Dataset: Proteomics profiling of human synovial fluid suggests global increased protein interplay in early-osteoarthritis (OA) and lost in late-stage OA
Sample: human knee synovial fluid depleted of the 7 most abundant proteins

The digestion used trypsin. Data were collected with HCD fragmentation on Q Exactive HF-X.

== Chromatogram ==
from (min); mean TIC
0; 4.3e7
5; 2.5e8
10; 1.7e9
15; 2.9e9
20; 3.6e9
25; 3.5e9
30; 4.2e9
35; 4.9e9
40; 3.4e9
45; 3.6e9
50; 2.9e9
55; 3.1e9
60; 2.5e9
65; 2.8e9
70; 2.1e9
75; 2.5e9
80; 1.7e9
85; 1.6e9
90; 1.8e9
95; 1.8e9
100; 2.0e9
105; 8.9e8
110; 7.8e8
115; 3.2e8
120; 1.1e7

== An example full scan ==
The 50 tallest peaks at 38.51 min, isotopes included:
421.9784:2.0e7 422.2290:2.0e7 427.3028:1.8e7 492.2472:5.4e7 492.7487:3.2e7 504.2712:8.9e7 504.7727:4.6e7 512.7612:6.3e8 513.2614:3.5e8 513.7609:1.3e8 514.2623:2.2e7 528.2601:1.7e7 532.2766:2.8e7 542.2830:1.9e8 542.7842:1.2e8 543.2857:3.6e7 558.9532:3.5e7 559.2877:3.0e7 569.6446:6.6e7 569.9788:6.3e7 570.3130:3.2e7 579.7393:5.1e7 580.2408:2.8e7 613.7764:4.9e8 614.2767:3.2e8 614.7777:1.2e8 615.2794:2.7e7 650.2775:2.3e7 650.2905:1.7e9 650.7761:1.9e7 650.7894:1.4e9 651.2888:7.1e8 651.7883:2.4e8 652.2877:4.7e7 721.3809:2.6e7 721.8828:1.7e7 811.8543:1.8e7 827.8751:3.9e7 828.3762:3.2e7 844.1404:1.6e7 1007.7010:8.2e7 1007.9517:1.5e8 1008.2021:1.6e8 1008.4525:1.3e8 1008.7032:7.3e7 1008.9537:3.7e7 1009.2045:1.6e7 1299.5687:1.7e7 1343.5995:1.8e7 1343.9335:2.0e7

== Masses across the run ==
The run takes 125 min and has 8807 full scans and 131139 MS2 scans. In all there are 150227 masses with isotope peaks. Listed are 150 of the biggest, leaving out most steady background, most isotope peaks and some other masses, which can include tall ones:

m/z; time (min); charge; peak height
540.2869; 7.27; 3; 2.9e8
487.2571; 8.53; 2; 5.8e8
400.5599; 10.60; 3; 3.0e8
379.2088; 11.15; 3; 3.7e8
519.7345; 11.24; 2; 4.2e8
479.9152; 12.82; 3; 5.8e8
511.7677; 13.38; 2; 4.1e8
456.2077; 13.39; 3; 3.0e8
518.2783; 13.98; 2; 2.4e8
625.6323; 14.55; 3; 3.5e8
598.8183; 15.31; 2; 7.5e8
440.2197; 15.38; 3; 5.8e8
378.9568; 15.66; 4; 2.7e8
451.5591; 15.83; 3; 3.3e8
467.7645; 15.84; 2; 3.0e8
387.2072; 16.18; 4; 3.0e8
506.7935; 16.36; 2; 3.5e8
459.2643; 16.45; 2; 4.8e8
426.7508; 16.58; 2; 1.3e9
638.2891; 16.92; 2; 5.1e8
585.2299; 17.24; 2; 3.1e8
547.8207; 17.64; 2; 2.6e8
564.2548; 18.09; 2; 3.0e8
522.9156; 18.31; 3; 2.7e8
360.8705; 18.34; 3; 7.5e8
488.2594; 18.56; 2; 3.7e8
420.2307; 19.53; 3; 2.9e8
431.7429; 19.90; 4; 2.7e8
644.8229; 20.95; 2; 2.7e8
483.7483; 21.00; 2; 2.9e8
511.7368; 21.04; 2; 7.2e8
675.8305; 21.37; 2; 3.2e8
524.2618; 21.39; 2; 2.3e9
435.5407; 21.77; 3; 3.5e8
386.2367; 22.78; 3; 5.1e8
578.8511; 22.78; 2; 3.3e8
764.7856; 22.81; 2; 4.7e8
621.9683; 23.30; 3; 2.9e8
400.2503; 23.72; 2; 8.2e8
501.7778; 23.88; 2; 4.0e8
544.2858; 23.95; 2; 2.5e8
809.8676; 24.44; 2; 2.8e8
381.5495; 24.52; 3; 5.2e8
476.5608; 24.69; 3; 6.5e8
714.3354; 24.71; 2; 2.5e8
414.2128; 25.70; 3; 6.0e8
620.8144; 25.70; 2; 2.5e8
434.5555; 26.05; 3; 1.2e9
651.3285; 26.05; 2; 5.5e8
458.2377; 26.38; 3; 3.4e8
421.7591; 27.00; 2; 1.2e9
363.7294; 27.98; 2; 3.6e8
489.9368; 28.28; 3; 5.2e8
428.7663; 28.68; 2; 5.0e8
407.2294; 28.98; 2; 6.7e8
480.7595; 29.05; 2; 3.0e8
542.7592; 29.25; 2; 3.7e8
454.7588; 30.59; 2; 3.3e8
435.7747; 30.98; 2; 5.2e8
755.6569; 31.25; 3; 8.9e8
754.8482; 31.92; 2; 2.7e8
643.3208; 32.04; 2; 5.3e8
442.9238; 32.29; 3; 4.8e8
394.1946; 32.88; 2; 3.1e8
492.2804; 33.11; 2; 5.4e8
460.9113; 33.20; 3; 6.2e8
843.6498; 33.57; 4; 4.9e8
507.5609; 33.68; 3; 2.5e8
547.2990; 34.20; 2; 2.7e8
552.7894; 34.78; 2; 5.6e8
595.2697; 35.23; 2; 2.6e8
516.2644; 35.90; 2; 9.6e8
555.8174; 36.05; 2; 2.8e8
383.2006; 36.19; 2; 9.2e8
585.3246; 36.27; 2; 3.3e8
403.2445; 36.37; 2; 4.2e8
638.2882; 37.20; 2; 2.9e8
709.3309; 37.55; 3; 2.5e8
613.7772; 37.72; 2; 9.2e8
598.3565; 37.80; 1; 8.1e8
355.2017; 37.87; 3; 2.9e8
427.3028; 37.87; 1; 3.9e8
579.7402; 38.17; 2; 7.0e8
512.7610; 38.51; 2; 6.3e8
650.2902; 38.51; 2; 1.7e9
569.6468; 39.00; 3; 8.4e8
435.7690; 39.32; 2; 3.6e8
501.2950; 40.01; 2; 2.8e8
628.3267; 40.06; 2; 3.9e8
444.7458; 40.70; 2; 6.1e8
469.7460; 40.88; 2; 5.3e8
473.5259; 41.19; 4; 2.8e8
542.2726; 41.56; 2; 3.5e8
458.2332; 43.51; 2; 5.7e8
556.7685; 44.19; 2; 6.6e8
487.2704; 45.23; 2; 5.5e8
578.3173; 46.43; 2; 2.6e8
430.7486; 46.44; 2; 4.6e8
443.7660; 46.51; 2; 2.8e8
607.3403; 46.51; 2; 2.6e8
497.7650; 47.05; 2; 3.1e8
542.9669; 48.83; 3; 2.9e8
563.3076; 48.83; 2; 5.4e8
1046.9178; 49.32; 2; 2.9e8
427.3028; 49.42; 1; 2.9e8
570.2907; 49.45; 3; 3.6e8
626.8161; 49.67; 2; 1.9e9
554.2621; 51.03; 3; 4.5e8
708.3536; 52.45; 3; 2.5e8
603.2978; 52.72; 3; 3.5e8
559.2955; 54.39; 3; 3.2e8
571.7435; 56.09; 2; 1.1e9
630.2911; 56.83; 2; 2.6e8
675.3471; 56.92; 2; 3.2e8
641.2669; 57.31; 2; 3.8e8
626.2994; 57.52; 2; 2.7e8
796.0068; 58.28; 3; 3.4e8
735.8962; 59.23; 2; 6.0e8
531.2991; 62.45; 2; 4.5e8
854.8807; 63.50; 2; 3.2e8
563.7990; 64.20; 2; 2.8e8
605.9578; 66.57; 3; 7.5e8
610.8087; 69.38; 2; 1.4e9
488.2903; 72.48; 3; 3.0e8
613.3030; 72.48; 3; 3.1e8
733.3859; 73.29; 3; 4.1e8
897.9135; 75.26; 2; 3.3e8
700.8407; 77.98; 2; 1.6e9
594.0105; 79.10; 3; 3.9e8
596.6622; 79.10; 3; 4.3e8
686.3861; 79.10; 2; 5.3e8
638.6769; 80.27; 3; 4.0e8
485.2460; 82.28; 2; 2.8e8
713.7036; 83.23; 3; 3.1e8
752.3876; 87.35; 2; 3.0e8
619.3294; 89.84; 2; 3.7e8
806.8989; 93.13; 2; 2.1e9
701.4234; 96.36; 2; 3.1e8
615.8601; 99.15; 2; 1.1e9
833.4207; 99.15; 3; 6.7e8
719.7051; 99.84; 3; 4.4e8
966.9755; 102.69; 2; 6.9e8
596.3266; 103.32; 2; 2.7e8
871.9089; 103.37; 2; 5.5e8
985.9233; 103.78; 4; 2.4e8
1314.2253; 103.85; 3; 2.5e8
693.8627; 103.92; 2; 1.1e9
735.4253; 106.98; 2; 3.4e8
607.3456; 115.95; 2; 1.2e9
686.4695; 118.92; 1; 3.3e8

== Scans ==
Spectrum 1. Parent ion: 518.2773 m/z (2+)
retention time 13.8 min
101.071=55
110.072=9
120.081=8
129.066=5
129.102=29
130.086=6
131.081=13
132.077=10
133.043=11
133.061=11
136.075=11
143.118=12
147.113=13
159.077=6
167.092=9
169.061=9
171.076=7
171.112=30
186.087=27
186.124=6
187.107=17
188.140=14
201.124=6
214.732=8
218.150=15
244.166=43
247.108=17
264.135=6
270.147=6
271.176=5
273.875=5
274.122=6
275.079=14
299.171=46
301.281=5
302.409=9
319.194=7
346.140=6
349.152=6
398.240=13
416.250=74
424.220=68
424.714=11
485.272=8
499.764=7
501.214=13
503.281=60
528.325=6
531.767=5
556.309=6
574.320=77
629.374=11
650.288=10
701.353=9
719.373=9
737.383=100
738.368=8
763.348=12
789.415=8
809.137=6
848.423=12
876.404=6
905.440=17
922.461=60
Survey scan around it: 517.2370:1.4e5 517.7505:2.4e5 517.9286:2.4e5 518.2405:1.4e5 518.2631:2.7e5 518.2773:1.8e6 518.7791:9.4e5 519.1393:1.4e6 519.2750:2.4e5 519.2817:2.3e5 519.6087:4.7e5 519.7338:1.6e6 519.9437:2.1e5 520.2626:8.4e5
Putative IDs:
1) LGQYASPTAK 99%
What each peak is: y7 at 737.383, y6 at 574.320, y4 at 416.250, y8-H2O^2+ at 424.220, y9 at 922.461, y5 at 503.281, immonium Q at 101.071, b3 at 299.171, b2 at 171.112, y1-H2O at 129.102, internal GQ at 186.087, y9-NH3 at 905.440, y2 at 218.150, y4-H2O at 398.240, internal AS-CO at 131.081, y1 at 147.113, a2 at 143.118, y8-NH3 at 848.423, immonium Y at 136.075, y8-NH3^2+ at 424.714, y7-H2O at 719.373, y5-H2O at 485.272, y3 at 319.194, y6-H2O at 556.309, y1-NH3 at 130.086, internal GQY at 349.152, internal PTA at 270.147, y2-NH3 at 201.124, internal AS at 159.077, a3 at 271.176

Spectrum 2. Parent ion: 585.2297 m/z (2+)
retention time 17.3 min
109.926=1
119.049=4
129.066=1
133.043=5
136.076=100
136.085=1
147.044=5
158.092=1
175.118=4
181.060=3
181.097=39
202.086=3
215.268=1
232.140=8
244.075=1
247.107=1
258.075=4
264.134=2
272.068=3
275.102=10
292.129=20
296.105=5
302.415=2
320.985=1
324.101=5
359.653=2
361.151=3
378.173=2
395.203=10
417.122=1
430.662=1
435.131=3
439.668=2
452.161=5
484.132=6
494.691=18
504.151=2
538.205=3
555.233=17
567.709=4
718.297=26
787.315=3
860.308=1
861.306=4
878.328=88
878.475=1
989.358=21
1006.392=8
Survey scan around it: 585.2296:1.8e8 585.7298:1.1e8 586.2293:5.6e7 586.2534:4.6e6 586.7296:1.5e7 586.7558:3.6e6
Putative IDs:
1) YQC[Carbamidomethyl]YC[Carbamidomethyl]YGR 99%
What each peak is: immonium Y at 136.076, y6 at 878.328, y5 at 718.297, y7-NH3 at 989.358, b2 at 292.129, y4 at 555.233, b2-NH3 at 275.102, y3 at 395.203, y7 at 1006.392, y2 at 232.140, internal C[Carbamidomethyl]YC[Carbamidomethyl] at 484.132, immonium C(cam) at 133.043, internal C[Carbamidomethyl]Y at 324.101, internal C[Carbamidomethyl]Y-CO at 296.105, b3 at 452.161, y6-NH3 at 861.306, y1 at 175.118, y4-NH3 at 538.205, b3-NH3 at 435.131, y3-NH3 at 378.173, a2 at 264.134, y5^2+ at 359.653, y6^2+ at 439.668, y1-NH3 at 158.092

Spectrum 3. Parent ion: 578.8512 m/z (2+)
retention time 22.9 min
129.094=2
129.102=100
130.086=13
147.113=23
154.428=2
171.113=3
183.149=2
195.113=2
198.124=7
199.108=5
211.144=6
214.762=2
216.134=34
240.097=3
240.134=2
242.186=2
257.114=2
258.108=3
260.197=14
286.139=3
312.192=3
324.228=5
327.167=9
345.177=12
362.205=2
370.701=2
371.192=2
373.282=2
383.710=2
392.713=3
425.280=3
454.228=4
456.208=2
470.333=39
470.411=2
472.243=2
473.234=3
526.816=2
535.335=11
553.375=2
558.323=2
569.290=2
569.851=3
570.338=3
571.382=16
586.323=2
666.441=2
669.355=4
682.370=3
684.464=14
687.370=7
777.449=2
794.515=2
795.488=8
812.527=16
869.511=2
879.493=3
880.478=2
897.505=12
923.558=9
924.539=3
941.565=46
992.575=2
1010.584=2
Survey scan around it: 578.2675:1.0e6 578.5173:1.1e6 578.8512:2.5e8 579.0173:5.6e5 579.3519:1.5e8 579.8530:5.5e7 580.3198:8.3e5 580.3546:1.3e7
Putative IDs:
1) SKEQLTPLIK 99%
What each peak is: y1-H2O at 129.102, y8 at 941.565, y4 at 470.333, b2 at 216.134, y1 at 147.113, y5 at 571.382, y7 at 812.527, y6 at 684.464, y2 at 260.197, y1-NH3 at 130.086, b3 at 345.177, b8 at 897.505, y9^2+ at 535.335, b3-H2O at 327.167, y8-H2O at 923.558, y7-NH3 at 795.488, b6 at 687.370, b2-H2O at 198.124, internal PL at 211.144, b2-NH3 at 199.108, internal PLI at 324.228, b6-H2O at 669.355, b8-H2O at 879.493, b4 at 473.234, b7^2+ at 392.713, prec-H2O^2+ at 569.851, internal EQ-H2O at 240.097, internal EQ at 258.108, prec-NH3^2+ at 570.338, y8-NH3 at 924.539, internal LTP at 312.192, b9 at 1010.584, b4-NH3 at 456.208, y2-H2O at 242.186, internal PL-CO at 183.149, b7-H2O^2+ at 383.710, internal EQLT at 472.243, b5-NH3 at 569.290, a5 at 558.323, y9-NH3^2+ at 526.816, y5-H2O at 553.375, y7-H2O at 794.515, a8 at 869.511, b9-H2O at 992.575, b8-NH3 at 880.478, internal EQL at 371.192, b5 at 586.323, y3 at 373.282

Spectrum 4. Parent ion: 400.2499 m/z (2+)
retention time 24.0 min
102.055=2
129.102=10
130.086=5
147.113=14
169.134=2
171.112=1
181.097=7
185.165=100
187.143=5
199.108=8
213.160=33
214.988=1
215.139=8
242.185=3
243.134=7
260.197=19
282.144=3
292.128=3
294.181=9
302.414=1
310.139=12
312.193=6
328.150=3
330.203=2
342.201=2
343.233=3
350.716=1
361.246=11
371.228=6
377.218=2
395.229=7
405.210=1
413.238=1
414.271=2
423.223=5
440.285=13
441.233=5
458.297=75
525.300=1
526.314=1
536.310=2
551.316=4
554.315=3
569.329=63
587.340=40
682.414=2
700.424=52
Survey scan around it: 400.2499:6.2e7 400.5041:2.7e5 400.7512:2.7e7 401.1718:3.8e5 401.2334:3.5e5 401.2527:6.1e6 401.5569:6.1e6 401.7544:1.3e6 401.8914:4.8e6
Putative IDs:
1) VLEPTLK 99%
What each peak is: a2 at 185.165, y4 at 458.297, y5-H2O at 569.329, y6 at 700.424, y5 at 587.340, b2 at 213.160, y2 at 260.197, y1 at 147.113, y4-H2O at 440.285, internal EPT-H2O at 310.139, y3 at 361.246, y1-H2O at 129.102, internal PTL-H2O at 294.181, internal TL at 215.139, internal PT at 199.108, internal LE at 243.134, internal PT-H2O at 181.097, internal PTL at 312.193, y1-NH3 at 130.086, internal LEPT at 441.233, internal TL-CO at 187.143, y3-H2O at 343.233, internal EPT at 328.150, y2-H2O at 242.185, y6-H2O at 682.414, b3 at 342.201, immonium E at 102.055, y6^2+ at 350.716, internal PT-CO at 171.112

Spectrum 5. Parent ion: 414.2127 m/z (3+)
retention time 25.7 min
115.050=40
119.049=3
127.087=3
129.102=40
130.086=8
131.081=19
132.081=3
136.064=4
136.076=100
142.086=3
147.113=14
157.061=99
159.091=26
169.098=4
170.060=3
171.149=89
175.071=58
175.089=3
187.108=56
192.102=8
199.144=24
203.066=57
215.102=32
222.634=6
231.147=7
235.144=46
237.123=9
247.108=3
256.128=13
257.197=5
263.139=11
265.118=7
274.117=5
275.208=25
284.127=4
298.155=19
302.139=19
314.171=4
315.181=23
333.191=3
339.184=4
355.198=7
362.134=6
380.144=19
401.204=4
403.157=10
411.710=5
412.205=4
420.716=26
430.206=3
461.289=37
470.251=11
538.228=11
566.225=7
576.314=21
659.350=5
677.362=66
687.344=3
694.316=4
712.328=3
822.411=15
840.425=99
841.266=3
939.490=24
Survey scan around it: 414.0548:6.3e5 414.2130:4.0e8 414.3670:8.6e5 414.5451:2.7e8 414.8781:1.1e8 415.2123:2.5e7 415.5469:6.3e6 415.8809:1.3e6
Putative IDs:
1) SDVVYTDWKK 99%
What each peak is: immonium Y at 136.076, y6 at 840.425, internal VV-CO at 171.149, y5 at 677.362, a2 at 175.071, b2 at 203.066, internal DV-CO at 187.108, internal VY-CO at 235.144, y1-H2O at 129.102, y3 at 461.289, internal DV at 215.102, immonium W at 159.091, y6^2+ at 420.716, y2 at 275.208, internal VV at 199.144, y7 at 939.490, internal WK at 315.181, y4 at 576.314, internal YTD at 380.144, y6-H2O at 822.411, y1 at 147.113, internal VY at 263.139, y7^2+ at 470.251, internal YT-CO at 237.123, y1-NH3 at 130.086, internal YTDW at 566.225, y3^2+ at 231.147, internal YT at 265.118, y3-NH3^2+ at 222.634, internal YTD-H2O at 362.134, y2-H2O at 257.197, y5-H2O at 659.350, y6-H2O^2+ at 411.710, b3-H2O at 284.127, y5^2+ at 339.184, y6-NH3^2+ at 412.205, internal DVV at 314.171, b4 at 401.204, internal DWK at 430.206, internal YT-H2O at 247.108

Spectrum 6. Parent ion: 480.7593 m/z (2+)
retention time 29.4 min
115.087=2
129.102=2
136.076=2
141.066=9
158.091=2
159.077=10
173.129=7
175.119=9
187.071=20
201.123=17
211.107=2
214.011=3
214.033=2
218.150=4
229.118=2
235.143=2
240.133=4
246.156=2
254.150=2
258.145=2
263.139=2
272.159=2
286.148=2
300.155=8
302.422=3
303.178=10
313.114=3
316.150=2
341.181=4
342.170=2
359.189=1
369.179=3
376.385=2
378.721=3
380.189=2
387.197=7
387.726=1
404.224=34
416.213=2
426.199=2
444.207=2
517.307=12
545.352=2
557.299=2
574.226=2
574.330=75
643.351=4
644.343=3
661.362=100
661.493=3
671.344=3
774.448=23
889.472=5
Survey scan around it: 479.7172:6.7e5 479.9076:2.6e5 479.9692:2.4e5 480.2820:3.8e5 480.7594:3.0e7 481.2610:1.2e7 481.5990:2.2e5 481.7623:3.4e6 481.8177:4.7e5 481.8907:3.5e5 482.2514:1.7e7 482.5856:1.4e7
Putative IDs:
1) ADLSGITGAR 99%
What each peak is: y7 at 661.362, y6 at 574.330, y4 at 404.224, y8 at 774.448, b2 at 187.071, internal LS at 201.123, y5 at 517.307, y3 at 303.178, a2 at 159.077, y1 at 175.119, b3 at 300.155, internal LS-CO at 173.129, y4-NH3 at 387.197, y9 at 889.472, y7-H2O at 643.351, internal LSG-H2O at 240.133, b4-H2O at 369.179, y8-H2O^2+ at 378.721, internal DL at 229.118, y3-NH3 at 286.148, b5-H2O at 426.199, b5 at 444.207, internal DLS at 316.150, a5 at 416.213, internal LSG at 258.145, a3 at 272.159, y1-NH3 at 158.091, b6 at 557.299, y2 at 246.156, y8^2+ at 387.726

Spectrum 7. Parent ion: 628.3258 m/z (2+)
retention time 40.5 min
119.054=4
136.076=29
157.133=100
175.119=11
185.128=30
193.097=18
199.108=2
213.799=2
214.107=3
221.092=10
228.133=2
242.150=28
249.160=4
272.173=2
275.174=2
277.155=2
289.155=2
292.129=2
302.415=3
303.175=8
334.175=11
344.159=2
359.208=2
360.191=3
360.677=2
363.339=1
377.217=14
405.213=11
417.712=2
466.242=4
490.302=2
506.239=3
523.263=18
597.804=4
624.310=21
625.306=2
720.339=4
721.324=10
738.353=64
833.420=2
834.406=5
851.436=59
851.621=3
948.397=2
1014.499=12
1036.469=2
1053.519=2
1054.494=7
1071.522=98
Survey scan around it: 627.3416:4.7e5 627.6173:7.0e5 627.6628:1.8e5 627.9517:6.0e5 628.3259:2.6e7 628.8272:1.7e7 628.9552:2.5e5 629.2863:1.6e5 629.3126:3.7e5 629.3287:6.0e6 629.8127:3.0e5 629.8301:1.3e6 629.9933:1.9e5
Putative IDs:
1) AIGYLNTGYQR 99%
What each peak is: a2 at 157.133, y9 at 1071.522, y6 at 738.353, y7 at 851.436, b2 at 185.128, immonium Y at 136.076, b3 at 242.150, y5 at 624.310, internal GY-CO at 193.097, y4 at 523.263, a4 at 377.217, y8 at 1014.499, internal IGY at 334.175, y1 at 175.119, b4 at 405.213, y6-NH3 at 721.324, internal GY at 221.092, y2 at 303.175, y9-NH3 at 1054.494, y7-NH3 at 834.406, internal YL-CO at 249.160, y6-H2O at 720.339, y3 at 466.242, y4-NH3 at 506.239, y9-H2O at 1053.519, internal YL at 277.155, internal YQ at 292.129, y7-NH3^2+ at 417.712, y7-H2O at 833.420, y6-H2O^2+ at 360.677, internal LN at 228.133

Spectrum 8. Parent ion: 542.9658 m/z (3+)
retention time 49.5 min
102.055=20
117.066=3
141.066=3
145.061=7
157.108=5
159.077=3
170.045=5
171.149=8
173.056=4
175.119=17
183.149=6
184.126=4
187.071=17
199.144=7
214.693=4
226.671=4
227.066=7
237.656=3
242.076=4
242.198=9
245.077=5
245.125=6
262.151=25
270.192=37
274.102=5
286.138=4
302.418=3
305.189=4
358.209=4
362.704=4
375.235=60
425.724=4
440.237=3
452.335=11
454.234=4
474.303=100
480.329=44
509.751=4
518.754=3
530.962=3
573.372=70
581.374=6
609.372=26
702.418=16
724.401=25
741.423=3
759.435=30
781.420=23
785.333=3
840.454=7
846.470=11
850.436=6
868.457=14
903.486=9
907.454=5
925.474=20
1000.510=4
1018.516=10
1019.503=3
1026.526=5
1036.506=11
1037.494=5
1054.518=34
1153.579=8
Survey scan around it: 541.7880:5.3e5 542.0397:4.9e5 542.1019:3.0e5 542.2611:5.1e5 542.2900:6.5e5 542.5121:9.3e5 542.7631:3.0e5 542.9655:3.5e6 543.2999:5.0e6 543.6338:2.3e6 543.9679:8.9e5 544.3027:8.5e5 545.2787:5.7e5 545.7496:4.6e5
Putative IDs:
1) RIPIEDGSGEVVLSR 99%
What each peak is: y4 at 474.303, y5 at 573.372, y3 at 375.235, b4 at 480.329, b2 at 270.192, b10 at 1054.518, y7 at 759.435, b5 at 609.372, y2 at 262.151, b6 at 724.401, b7 at 781.420, immonium E at 102.055, b9 at 925.474, internal GE at 187.071, y1 at 175.119, y6 at 702.418, b8 at 868.457, y8 at 846.470, b10-H2O at 1036.506, a4 at 452.335, y10 at 1018.516, a2 at 242.198, y9 at 903.486, internal VV-CO at 171.149, b11 at 1153.579, a8 at 840.454, internal GS at 145.061, internal VV at 199.144, internal ED-H2O at 227.066, y2-NH3 at 245.125, b8-H2O at 850.436, a5 at 581.374, internal SGE at 274.102, internal ED at 245.077, y1-H2O at 157.108, b10-NH3 at 1037.494, a10 at 1026.526, b9-H2O^2+ at 454.234, internal GEV at 286.138, y3-NH3 at 358.209, b3^2+ at 184.126, b8-H2O^2+ at 425.724, b5^2+ at 305.189, b6^2+ at 362.704, internal DG at 173.056, y10-H2O at 1000.510, y4^2+ at 237.656, y7-H2O at 741.423, internal GS-CO at 117.066, b10-H2O^2+ at 518.754, internal GE-CO at 159.077

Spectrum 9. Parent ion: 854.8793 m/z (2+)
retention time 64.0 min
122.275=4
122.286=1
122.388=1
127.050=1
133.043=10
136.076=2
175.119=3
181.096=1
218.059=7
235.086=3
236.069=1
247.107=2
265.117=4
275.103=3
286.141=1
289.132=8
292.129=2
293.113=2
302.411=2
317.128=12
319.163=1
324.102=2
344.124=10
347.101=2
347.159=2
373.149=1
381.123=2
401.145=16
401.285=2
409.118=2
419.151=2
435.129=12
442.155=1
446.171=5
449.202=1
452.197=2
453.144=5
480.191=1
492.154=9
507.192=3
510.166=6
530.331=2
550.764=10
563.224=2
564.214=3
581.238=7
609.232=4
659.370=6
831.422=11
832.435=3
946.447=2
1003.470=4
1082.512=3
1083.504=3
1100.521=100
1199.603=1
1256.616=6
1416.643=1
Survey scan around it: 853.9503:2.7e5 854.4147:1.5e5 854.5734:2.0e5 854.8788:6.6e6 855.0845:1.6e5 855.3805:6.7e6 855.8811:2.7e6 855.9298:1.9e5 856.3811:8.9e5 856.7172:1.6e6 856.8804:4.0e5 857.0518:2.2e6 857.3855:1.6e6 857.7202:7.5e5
Putative IDs:
1) EYC[Carbamidomethyl]GVPGDGDEELLR 99%
What each peak is: y10 at 1100.521, b3-H2O at 435.129, internal C[Carbamidomethyl]GV at 317.128, y7 at 831.422, immonium C(cam) at 133.043, y10^2+ at 550.764, b4-H2O at 492.154, internal C[Carbamidomethyl]G at 218.059, a5 at 581.238, y5 at 659.370, y12 at 1256.616, b4 at 510.166, b3 at 453.144, a2 at 265.117, y9 at 1003.470, b5 at 609.232, b2-H2O at 275.103, y1 at 175.119, y10-NH3 at 1083.504, y10-H2O at 1082.512, internal YC[Carbamidomethyl]G at 381.123, internal YC[Carbamidomethyl] at 324.102, y3 at 401.285, b2 at 293.113, y8 at 946.447, immonium Y at 136.076, y4 at 530.331, internal PGDGD at 442.155, y13 at 1416.643, internal YC[Carbamidomethyl]GV at 480.191

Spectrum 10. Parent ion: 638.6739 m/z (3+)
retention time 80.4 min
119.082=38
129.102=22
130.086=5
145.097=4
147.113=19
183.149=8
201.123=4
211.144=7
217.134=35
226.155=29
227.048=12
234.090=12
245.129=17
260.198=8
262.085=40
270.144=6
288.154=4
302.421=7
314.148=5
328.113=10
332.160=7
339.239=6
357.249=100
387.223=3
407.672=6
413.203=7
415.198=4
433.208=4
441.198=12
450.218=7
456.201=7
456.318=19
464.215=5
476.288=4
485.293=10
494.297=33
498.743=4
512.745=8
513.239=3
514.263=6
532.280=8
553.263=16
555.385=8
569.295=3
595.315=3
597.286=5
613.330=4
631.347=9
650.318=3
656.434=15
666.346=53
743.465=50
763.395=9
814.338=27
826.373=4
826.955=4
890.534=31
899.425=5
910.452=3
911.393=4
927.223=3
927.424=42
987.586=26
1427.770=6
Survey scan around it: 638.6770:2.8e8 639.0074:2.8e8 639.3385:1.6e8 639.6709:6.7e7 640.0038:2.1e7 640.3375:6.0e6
Putative IDs:
1) TC[Carbamidomethyl]PKPDDLPFSTVVPLK 99%
What each peak is: y3 at 357.249, internal PKPDDL at 666.346, y7 at 743.465, b8 at 927.424, b2 at 262.085, internal PF-CO at 217.134, y9^2+ at 494.297, y8 at 890.534, internal PK at 226.155, b7 at 814.338, y9 at 987.586, y1-H2O at 129.102, y4 at 456.318, y1 at 147.113, internal PF at 245.129, internal PKPDD at 553.263, y6 at 656.434, internal PDDL at 441.198, a2 at 234.090, y9-H2O^2+ at 485.293, internal PDD at 328.113, internal PFSTVV at 631.347, internal LP-CO at 183.149, b9^2+ at 512.745, y2 at 260.198, y5 at 555.385, internal LP at 211.144, internal PFS at 332.160, y13 at 1427.770, y3-H2O at 339.239, b7^2+ at 407.672, internal STV-H2O at 270.144, y1-NH3 at 130.086, a8 at 899.425, internal PFS-H2O at 314.148, b8^2+ at 464.215, internal STV at 288.154, internal TV at 201.123, internal PFST at 433.208, internal STVV at 387.223

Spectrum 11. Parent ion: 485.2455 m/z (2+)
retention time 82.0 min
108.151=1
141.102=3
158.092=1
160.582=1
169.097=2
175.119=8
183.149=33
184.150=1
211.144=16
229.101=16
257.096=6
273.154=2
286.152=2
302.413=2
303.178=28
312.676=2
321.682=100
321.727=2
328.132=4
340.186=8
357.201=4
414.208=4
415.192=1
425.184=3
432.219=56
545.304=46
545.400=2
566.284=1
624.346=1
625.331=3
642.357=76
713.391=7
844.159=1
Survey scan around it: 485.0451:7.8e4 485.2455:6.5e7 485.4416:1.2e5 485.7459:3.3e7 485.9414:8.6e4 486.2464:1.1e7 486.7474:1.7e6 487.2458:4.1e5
Putative IDs:
1) C[Pyro-carbamidomethyl]LAPLEGAR 75%
2) another sequence or form 25%
What each peak is: y6^2+ at 321.682, y6 at 642.357, y4 at 432.219, y5 at 545.304, internal PL-CO at 183.149, y3 at 303.178, a2 at 229.101, internal PL at 211.144, y1 at 175.119, internal PLE at 340.186, y7 at 713.391, b2 at 257.096, y4-H2O at 414.208, b3 at 328.132, y7^2+ at 357.201, b4 at 425.184, internal AP-CO at 141.102, y6-NH3 at 625.331, y6-H2O^2+ at 312.676, internal AP at 169.097, y5^2+ at 273.154, y3-NH3 at 286.152, y6-H2O at 624.346, y1-NH3 at 158.092, y4-NH3 at 415.192

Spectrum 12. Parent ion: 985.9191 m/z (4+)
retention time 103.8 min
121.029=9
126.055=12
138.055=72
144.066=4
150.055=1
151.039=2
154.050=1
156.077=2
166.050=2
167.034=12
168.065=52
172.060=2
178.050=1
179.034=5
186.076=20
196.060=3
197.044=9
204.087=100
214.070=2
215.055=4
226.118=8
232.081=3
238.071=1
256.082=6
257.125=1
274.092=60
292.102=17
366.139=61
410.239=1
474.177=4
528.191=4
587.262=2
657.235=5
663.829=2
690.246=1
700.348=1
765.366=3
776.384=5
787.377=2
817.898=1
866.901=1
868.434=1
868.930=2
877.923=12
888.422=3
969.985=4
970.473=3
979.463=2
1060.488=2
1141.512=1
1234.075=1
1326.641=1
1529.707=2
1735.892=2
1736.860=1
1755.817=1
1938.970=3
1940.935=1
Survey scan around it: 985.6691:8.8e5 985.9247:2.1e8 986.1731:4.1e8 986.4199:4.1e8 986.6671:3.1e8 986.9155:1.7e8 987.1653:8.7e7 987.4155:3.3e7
Putative IDs:
1) ALPQPQN[Glycan:HexNAc4Hex5NeuAc2]VTSLLGC[Carbamidomethyl]TH 90%
What each peak is: HexNAc oxonium at 204.087, HexNAc fragment oxonium at 138.055, HexHexNAc oxonium at 366.139, NeuAc-H2O oxonium at 274.092, HexNAc-2H2O oxonium at 168.065, HexNAc-H2O oxonium at 186.076, NeuAc oxonium at 292.102, internal PQ at 226.118, HexHexNAcNeuAc oxonium at 657.235, y14^2+ at 776.384, HexNAc fragment oxonium at 144.066, Hex2HexNAc oxonium at 528.191, Y1^2+ at 969.985, y4 at 474.177, Y1 at 1938.970, y8 at 888.422, y5 at 587.262, Y0 at 1735.892, y1 at 156.077, y12^2+ at 663.829, Y0^2+ isotope at 868.930, y7 at 787.377, b4 at 410.239, Y0^2+ at 868.434, y12 at 1326.641, y6 at 700.348, y2 at 257.125

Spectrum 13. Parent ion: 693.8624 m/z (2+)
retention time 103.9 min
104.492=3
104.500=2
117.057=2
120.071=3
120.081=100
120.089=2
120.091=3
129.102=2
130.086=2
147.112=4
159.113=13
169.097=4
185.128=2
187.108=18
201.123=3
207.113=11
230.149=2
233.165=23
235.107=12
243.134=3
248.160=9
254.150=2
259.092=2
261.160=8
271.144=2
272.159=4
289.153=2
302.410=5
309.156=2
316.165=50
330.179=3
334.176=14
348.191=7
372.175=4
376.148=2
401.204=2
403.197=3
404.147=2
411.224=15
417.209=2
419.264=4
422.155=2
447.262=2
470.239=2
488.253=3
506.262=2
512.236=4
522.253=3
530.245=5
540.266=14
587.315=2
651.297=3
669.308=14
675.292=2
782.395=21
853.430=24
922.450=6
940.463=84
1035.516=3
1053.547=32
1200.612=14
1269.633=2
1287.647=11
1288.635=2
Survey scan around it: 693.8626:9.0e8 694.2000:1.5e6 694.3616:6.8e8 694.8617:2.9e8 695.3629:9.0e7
Putative IDs:
1) VSFLSALEEYTK 99%
What each peak is: immonium F at 120.081, y8 at 940.463, b3-H2O at 316.165, y9 at 1053.547, y7 at 853.430, internal FL-CO at 233.165, y6 at 782.395, b2 at 187.108, y3 at 411.224, b3 at 334.176, y10 at 1200.612, y4 at 540.266, y5 at 669.308, a2 at 159.113, internal SF at 235.107, internal SF-CO at 207.113, y11 at 1287.647, y2 at 248.160, internal FL at 261.160, internal SFL at 348.191, y8-H2O at 922.450, b2-H2O at 169.097, internal LEE at 372.175, y1 at 147.112, a4 at 419.264, internal LSA at 272.159, y4-H2O at 522.253, internal LE at 243.134, internal SFL-H2O at 330.179, y5-H2O at 651.297, internal LS at 201.123, internal SALE at 401.204, internal EE at 259.092, y1-NH3 at 130.086, y11-H2O at 1269.633, internal EEY-H2O at 404.147, y1-H2O at 129.102, y2-H2O at 230.149, b6-H2O at 587.315, internal LSA-H2O at 254.150, internal EEY at 422.155, internal AL at 185.128, b4 at 447.262

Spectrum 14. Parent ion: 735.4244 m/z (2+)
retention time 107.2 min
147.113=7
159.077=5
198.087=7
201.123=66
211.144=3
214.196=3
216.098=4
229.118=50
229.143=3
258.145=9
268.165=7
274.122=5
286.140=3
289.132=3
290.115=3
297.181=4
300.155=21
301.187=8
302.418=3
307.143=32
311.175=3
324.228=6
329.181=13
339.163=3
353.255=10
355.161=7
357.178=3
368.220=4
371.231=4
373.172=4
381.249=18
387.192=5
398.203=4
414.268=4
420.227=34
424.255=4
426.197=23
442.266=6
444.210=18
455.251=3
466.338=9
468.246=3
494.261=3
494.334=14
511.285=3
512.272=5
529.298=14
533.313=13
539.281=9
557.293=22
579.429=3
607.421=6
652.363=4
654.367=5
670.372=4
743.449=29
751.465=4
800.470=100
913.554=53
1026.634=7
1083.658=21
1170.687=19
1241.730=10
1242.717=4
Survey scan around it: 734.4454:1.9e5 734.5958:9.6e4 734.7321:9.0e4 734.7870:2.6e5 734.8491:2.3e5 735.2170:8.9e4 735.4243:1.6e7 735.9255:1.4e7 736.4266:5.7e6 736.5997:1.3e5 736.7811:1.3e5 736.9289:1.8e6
Putative IDs:
1) DIASGLIGPLIIC[Carbamidomethyl]K 99%
What each peak is: y7 at 800.470, a2 at 201.123, y8 at 913.554, b2 at 229.118, y3 at 420.227, y2 at 307.143, y6 at 743.449, b5-H2O at 426.197, b6 at 557.293, y10 at 1083.658, b3 at 300.155, y11 at 1170.687, internal LIGP at 381.249, b5 at 444.210, a6 at 529.298, y4 at 533.313, internal IASG at 329.181, y12 at 1241.730, internal SGL at 258.145, b6-H2O at 539.281, y9 at 1026.634, y1 at 147.113, internal IGP at 268.165, internal ASG-H2O at 198.087, internal PLI at 324.228, internal AS at 159.077, b4 at 387.192, internal IC[Carbamidomethyl] at 274.122, b7 at 670.372, internal ASG at 216.098, b7-H2O at 652.363, internal SGLI at 371.231, internal PL at 211.144, y2-NH3 at 290.115, y2-H2O at 289.132

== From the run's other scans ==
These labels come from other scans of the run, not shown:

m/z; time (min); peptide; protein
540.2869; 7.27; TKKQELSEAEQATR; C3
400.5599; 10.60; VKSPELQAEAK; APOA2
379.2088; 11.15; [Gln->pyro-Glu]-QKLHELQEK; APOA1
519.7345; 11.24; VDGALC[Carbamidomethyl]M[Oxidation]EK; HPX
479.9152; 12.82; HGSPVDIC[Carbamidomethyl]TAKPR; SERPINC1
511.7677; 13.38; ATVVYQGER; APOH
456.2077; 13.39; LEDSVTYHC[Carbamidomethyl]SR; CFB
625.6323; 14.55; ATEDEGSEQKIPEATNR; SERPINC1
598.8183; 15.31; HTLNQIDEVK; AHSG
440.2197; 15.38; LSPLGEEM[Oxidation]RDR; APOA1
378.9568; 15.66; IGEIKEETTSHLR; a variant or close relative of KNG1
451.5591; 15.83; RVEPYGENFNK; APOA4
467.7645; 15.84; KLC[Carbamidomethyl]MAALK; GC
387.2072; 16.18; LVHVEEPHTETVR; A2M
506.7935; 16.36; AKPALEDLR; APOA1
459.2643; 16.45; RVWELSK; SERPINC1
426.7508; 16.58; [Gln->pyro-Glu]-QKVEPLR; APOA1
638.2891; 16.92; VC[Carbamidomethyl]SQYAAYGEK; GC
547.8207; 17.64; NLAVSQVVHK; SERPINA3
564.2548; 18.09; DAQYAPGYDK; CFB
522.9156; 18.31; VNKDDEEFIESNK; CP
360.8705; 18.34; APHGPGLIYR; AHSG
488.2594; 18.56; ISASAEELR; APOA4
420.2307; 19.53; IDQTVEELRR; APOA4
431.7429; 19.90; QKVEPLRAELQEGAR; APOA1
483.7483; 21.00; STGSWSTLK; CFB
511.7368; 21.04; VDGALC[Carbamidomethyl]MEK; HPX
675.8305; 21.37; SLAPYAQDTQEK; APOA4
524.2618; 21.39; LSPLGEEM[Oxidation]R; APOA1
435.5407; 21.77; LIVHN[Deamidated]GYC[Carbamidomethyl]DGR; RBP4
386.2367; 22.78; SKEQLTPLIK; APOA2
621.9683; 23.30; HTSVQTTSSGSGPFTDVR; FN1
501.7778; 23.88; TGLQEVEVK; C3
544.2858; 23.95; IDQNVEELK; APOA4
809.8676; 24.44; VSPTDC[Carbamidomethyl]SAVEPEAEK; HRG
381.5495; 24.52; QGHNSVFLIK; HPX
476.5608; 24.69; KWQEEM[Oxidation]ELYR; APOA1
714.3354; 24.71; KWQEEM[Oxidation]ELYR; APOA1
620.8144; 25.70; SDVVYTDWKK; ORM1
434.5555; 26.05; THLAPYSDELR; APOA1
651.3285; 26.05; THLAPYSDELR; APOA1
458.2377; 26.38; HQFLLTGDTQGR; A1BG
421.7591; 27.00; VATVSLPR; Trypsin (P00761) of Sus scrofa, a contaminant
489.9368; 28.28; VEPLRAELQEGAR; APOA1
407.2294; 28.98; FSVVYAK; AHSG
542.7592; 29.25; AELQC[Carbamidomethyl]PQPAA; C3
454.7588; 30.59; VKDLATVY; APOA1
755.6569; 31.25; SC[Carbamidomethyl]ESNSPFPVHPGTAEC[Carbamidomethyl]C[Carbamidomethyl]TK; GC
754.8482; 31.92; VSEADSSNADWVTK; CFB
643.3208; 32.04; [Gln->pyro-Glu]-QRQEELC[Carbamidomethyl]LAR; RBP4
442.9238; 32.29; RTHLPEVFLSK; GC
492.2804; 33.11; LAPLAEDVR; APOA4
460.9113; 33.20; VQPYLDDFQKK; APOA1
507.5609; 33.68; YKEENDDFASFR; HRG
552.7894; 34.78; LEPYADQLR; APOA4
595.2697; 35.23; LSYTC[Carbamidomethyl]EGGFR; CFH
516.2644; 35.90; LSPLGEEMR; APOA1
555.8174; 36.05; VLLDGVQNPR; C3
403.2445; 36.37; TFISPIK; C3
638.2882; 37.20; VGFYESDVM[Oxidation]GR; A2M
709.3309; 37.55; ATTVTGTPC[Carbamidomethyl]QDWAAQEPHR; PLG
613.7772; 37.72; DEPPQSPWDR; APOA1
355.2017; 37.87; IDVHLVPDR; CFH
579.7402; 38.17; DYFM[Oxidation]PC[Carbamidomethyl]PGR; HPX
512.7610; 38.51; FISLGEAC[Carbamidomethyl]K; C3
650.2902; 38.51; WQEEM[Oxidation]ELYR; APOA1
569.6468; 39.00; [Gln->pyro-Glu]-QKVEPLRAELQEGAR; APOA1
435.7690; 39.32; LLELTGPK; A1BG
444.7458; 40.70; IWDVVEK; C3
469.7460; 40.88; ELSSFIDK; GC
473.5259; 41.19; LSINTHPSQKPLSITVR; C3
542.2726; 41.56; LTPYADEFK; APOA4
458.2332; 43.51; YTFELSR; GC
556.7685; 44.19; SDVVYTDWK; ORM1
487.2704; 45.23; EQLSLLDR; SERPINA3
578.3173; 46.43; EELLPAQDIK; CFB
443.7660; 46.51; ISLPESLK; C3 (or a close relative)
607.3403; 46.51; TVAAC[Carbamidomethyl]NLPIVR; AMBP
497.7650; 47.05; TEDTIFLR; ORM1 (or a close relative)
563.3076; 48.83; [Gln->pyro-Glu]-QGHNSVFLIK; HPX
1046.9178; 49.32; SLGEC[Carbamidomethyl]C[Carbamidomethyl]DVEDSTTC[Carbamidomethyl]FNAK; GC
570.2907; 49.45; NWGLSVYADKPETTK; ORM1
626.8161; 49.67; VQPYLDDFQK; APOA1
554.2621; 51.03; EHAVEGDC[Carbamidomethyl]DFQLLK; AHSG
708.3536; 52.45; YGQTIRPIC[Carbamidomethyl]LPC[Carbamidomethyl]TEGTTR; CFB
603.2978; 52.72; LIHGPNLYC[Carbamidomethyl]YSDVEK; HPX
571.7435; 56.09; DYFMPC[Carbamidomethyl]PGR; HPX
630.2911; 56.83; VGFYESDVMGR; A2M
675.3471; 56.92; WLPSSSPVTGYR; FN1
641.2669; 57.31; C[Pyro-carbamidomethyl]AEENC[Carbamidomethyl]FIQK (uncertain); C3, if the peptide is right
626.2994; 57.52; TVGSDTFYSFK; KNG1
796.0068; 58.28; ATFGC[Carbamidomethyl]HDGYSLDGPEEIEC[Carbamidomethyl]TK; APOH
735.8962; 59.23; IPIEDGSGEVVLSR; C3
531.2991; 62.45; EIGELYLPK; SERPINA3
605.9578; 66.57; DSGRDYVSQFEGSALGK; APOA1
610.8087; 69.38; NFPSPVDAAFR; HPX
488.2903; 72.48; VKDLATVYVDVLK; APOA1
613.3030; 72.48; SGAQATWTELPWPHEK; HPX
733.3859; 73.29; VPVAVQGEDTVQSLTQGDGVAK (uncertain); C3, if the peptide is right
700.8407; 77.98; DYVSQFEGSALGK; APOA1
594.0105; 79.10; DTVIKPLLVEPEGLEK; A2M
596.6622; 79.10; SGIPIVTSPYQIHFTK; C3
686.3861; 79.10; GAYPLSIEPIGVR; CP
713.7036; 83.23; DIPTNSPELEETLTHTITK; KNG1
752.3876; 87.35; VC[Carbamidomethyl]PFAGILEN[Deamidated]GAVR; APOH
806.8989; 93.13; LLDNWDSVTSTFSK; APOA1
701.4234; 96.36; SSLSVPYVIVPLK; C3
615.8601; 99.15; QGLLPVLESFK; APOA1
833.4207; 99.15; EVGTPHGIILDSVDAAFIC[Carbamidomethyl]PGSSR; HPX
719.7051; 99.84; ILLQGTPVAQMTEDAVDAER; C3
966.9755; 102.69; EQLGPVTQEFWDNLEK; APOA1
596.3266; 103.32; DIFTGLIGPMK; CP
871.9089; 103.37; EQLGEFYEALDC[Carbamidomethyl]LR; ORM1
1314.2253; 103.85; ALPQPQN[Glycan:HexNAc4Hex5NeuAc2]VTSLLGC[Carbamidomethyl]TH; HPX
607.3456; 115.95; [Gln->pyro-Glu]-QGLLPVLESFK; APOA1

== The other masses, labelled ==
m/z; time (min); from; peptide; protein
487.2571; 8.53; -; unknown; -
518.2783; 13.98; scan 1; LGQYASPTAK; C4B (or a close relative)
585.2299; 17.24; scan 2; YQC[Carbamidomethyl]YC[Carbamidomethyl]YGR; FN1
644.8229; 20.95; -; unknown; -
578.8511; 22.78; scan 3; SKEQLTPLIK; APOA2
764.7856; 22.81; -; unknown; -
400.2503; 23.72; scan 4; VLEPTLK; GC
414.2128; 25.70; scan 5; SDVVYTDWKK; ORM1
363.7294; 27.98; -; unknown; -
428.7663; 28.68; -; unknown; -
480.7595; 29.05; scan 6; ADLSGITGAR; SERPINA3
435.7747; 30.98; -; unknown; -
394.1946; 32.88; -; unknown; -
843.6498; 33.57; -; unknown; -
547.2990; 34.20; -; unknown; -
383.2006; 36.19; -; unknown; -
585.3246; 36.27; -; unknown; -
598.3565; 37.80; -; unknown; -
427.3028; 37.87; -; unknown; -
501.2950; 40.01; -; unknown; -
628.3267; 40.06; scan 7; AIGYLNTGYQR; A2M
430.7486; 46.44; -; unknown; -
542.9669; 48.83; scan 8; RIPIEDGSGEVVLSR; C3
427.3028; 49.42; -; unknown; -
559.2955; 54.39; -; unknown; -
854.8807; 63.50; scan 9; EYC[Carbamidomethyl]GVPGDGDEELLR; AMBP
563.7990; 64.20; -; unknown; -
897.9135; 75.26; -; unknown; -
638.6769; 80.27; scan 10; TC[Carbamidomethyl]PKPDDLPFSTVVPLK; APOH
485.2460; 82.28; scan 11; C[Pyro-carbamidomethyl]LAPLEGAR (uncertain); A1BG, if the peptide is right
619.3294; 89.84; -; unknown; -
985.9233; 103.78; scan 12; ALPQPQN[Glycan:HexNAc4Hex5NeuAc2]VTSLLGC[Carbamidomethyl]TH; HPX
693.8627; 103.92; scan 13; VSFLSALEEYTK; APOA1
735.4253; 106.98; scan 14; DIASGLIGPLIIC[Carbamidomethyl]K; CP
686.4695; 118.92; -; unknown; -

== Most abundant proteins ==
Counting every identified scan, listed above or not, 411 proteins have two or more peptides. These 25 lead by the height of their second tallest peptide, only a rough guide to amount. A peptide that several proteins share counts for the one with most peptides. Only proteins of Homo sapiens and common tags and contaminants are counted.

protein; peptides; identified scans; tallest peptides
Apolipoprotein A-I (APOA1, P02647); 138; 1371; 2.3e9 2.1e9 1.9e9
Hemopexin (HPX, P02790); 124; 1080; 1.4e9 1.1e9 7.2e8
Vitamin D-binding protein (GC, P02774); 113; 912; 8.9e8 8.2e8 5.7e8
Alpha-2-HS-glycoprotein (AHSG, P02765); 48; 313; 7.5e8 7.5e8 6.7e8
Complement C3 (C3, P01024); 327; 2057; 6.3e8 6.1e8 6.0e8
Alpha-1-acid glycoprotein 1 (ORM1, P02763); 50; 372; 6.6e8 6.0e8 5.5e8
Apolipoprotein A-IV (APOA4, P06727); 96; 525; 5.6e8 5.4e8 3.7e8
Antithrombin-III (SERPINC1, P01008); 77; 487; 5.8e8 4.8e8 3.5e8
Alpha-1-antichymotrypsin (SERPINA3, P01011); 55; 461; 5.5e8 4.5e8 3.0e8
Trypsin (P00761, Sus scrofa), a common contaminant; 18; 126; 1.2e9 4.3e8 2.3e8
Beta-2-glycoprotein 1 (APOH, P02749); 64; 358; 4.1e8 4.0e8 3.4e8
Alpha-2-macroglobulin (A2M, P01023); 190; 963; 3.9e8 3.9e8 3.0e8
Alpha-1B-glycoprotein (A1BG, P04217); 68; 360; 4.2e8 3.6e8 3.4e8
Retinol-binding protein 4 (RBP4, P02753); 24; 132; 5.3e8 3.5e8 7.5e7
Ceruloplasmin (CP, P00450); 155; 698; 5.3e8 3.4e8 2.7e8
Fibronectin (FN1, P02751); 246; 1280; 3.2e8 3.1e8 2.9e8
Complement factor B (CFB, P00751); 101; 405; 3.0e8 3.0e8 2.9e8
Apolipoprotein A-II (APOA2, P02652); 44; 146; 5.1e8 3.0e8 2.1e8
Histidine-rich glycoprotein (HRG, P04196); 70; 386; 2.8e8 2.8e8 2.5e8
Kininogen-1 (KNG1, P01042); 73; 357; 3.1e8 2.7e8 2.7e8
Complement factor H (CFH, P08603); 168; 902; 2.9e8 2.6e8 2.4e8
Prothrombin (F2, P00734); 93; 513; 2.6e8 2.6e8 2.3e8
Protein AMBP (AMBP, P02760); 35; 144; 3.2e8 2.6e8 8.1e7
Complement C4-B (C4B, P0C0L5); 236; 979; 2.4e8 2.3e8 2.1e8
Gelsolin (GSN, P06396); 117; 470; 2.3e8 2.1e8 2.1e8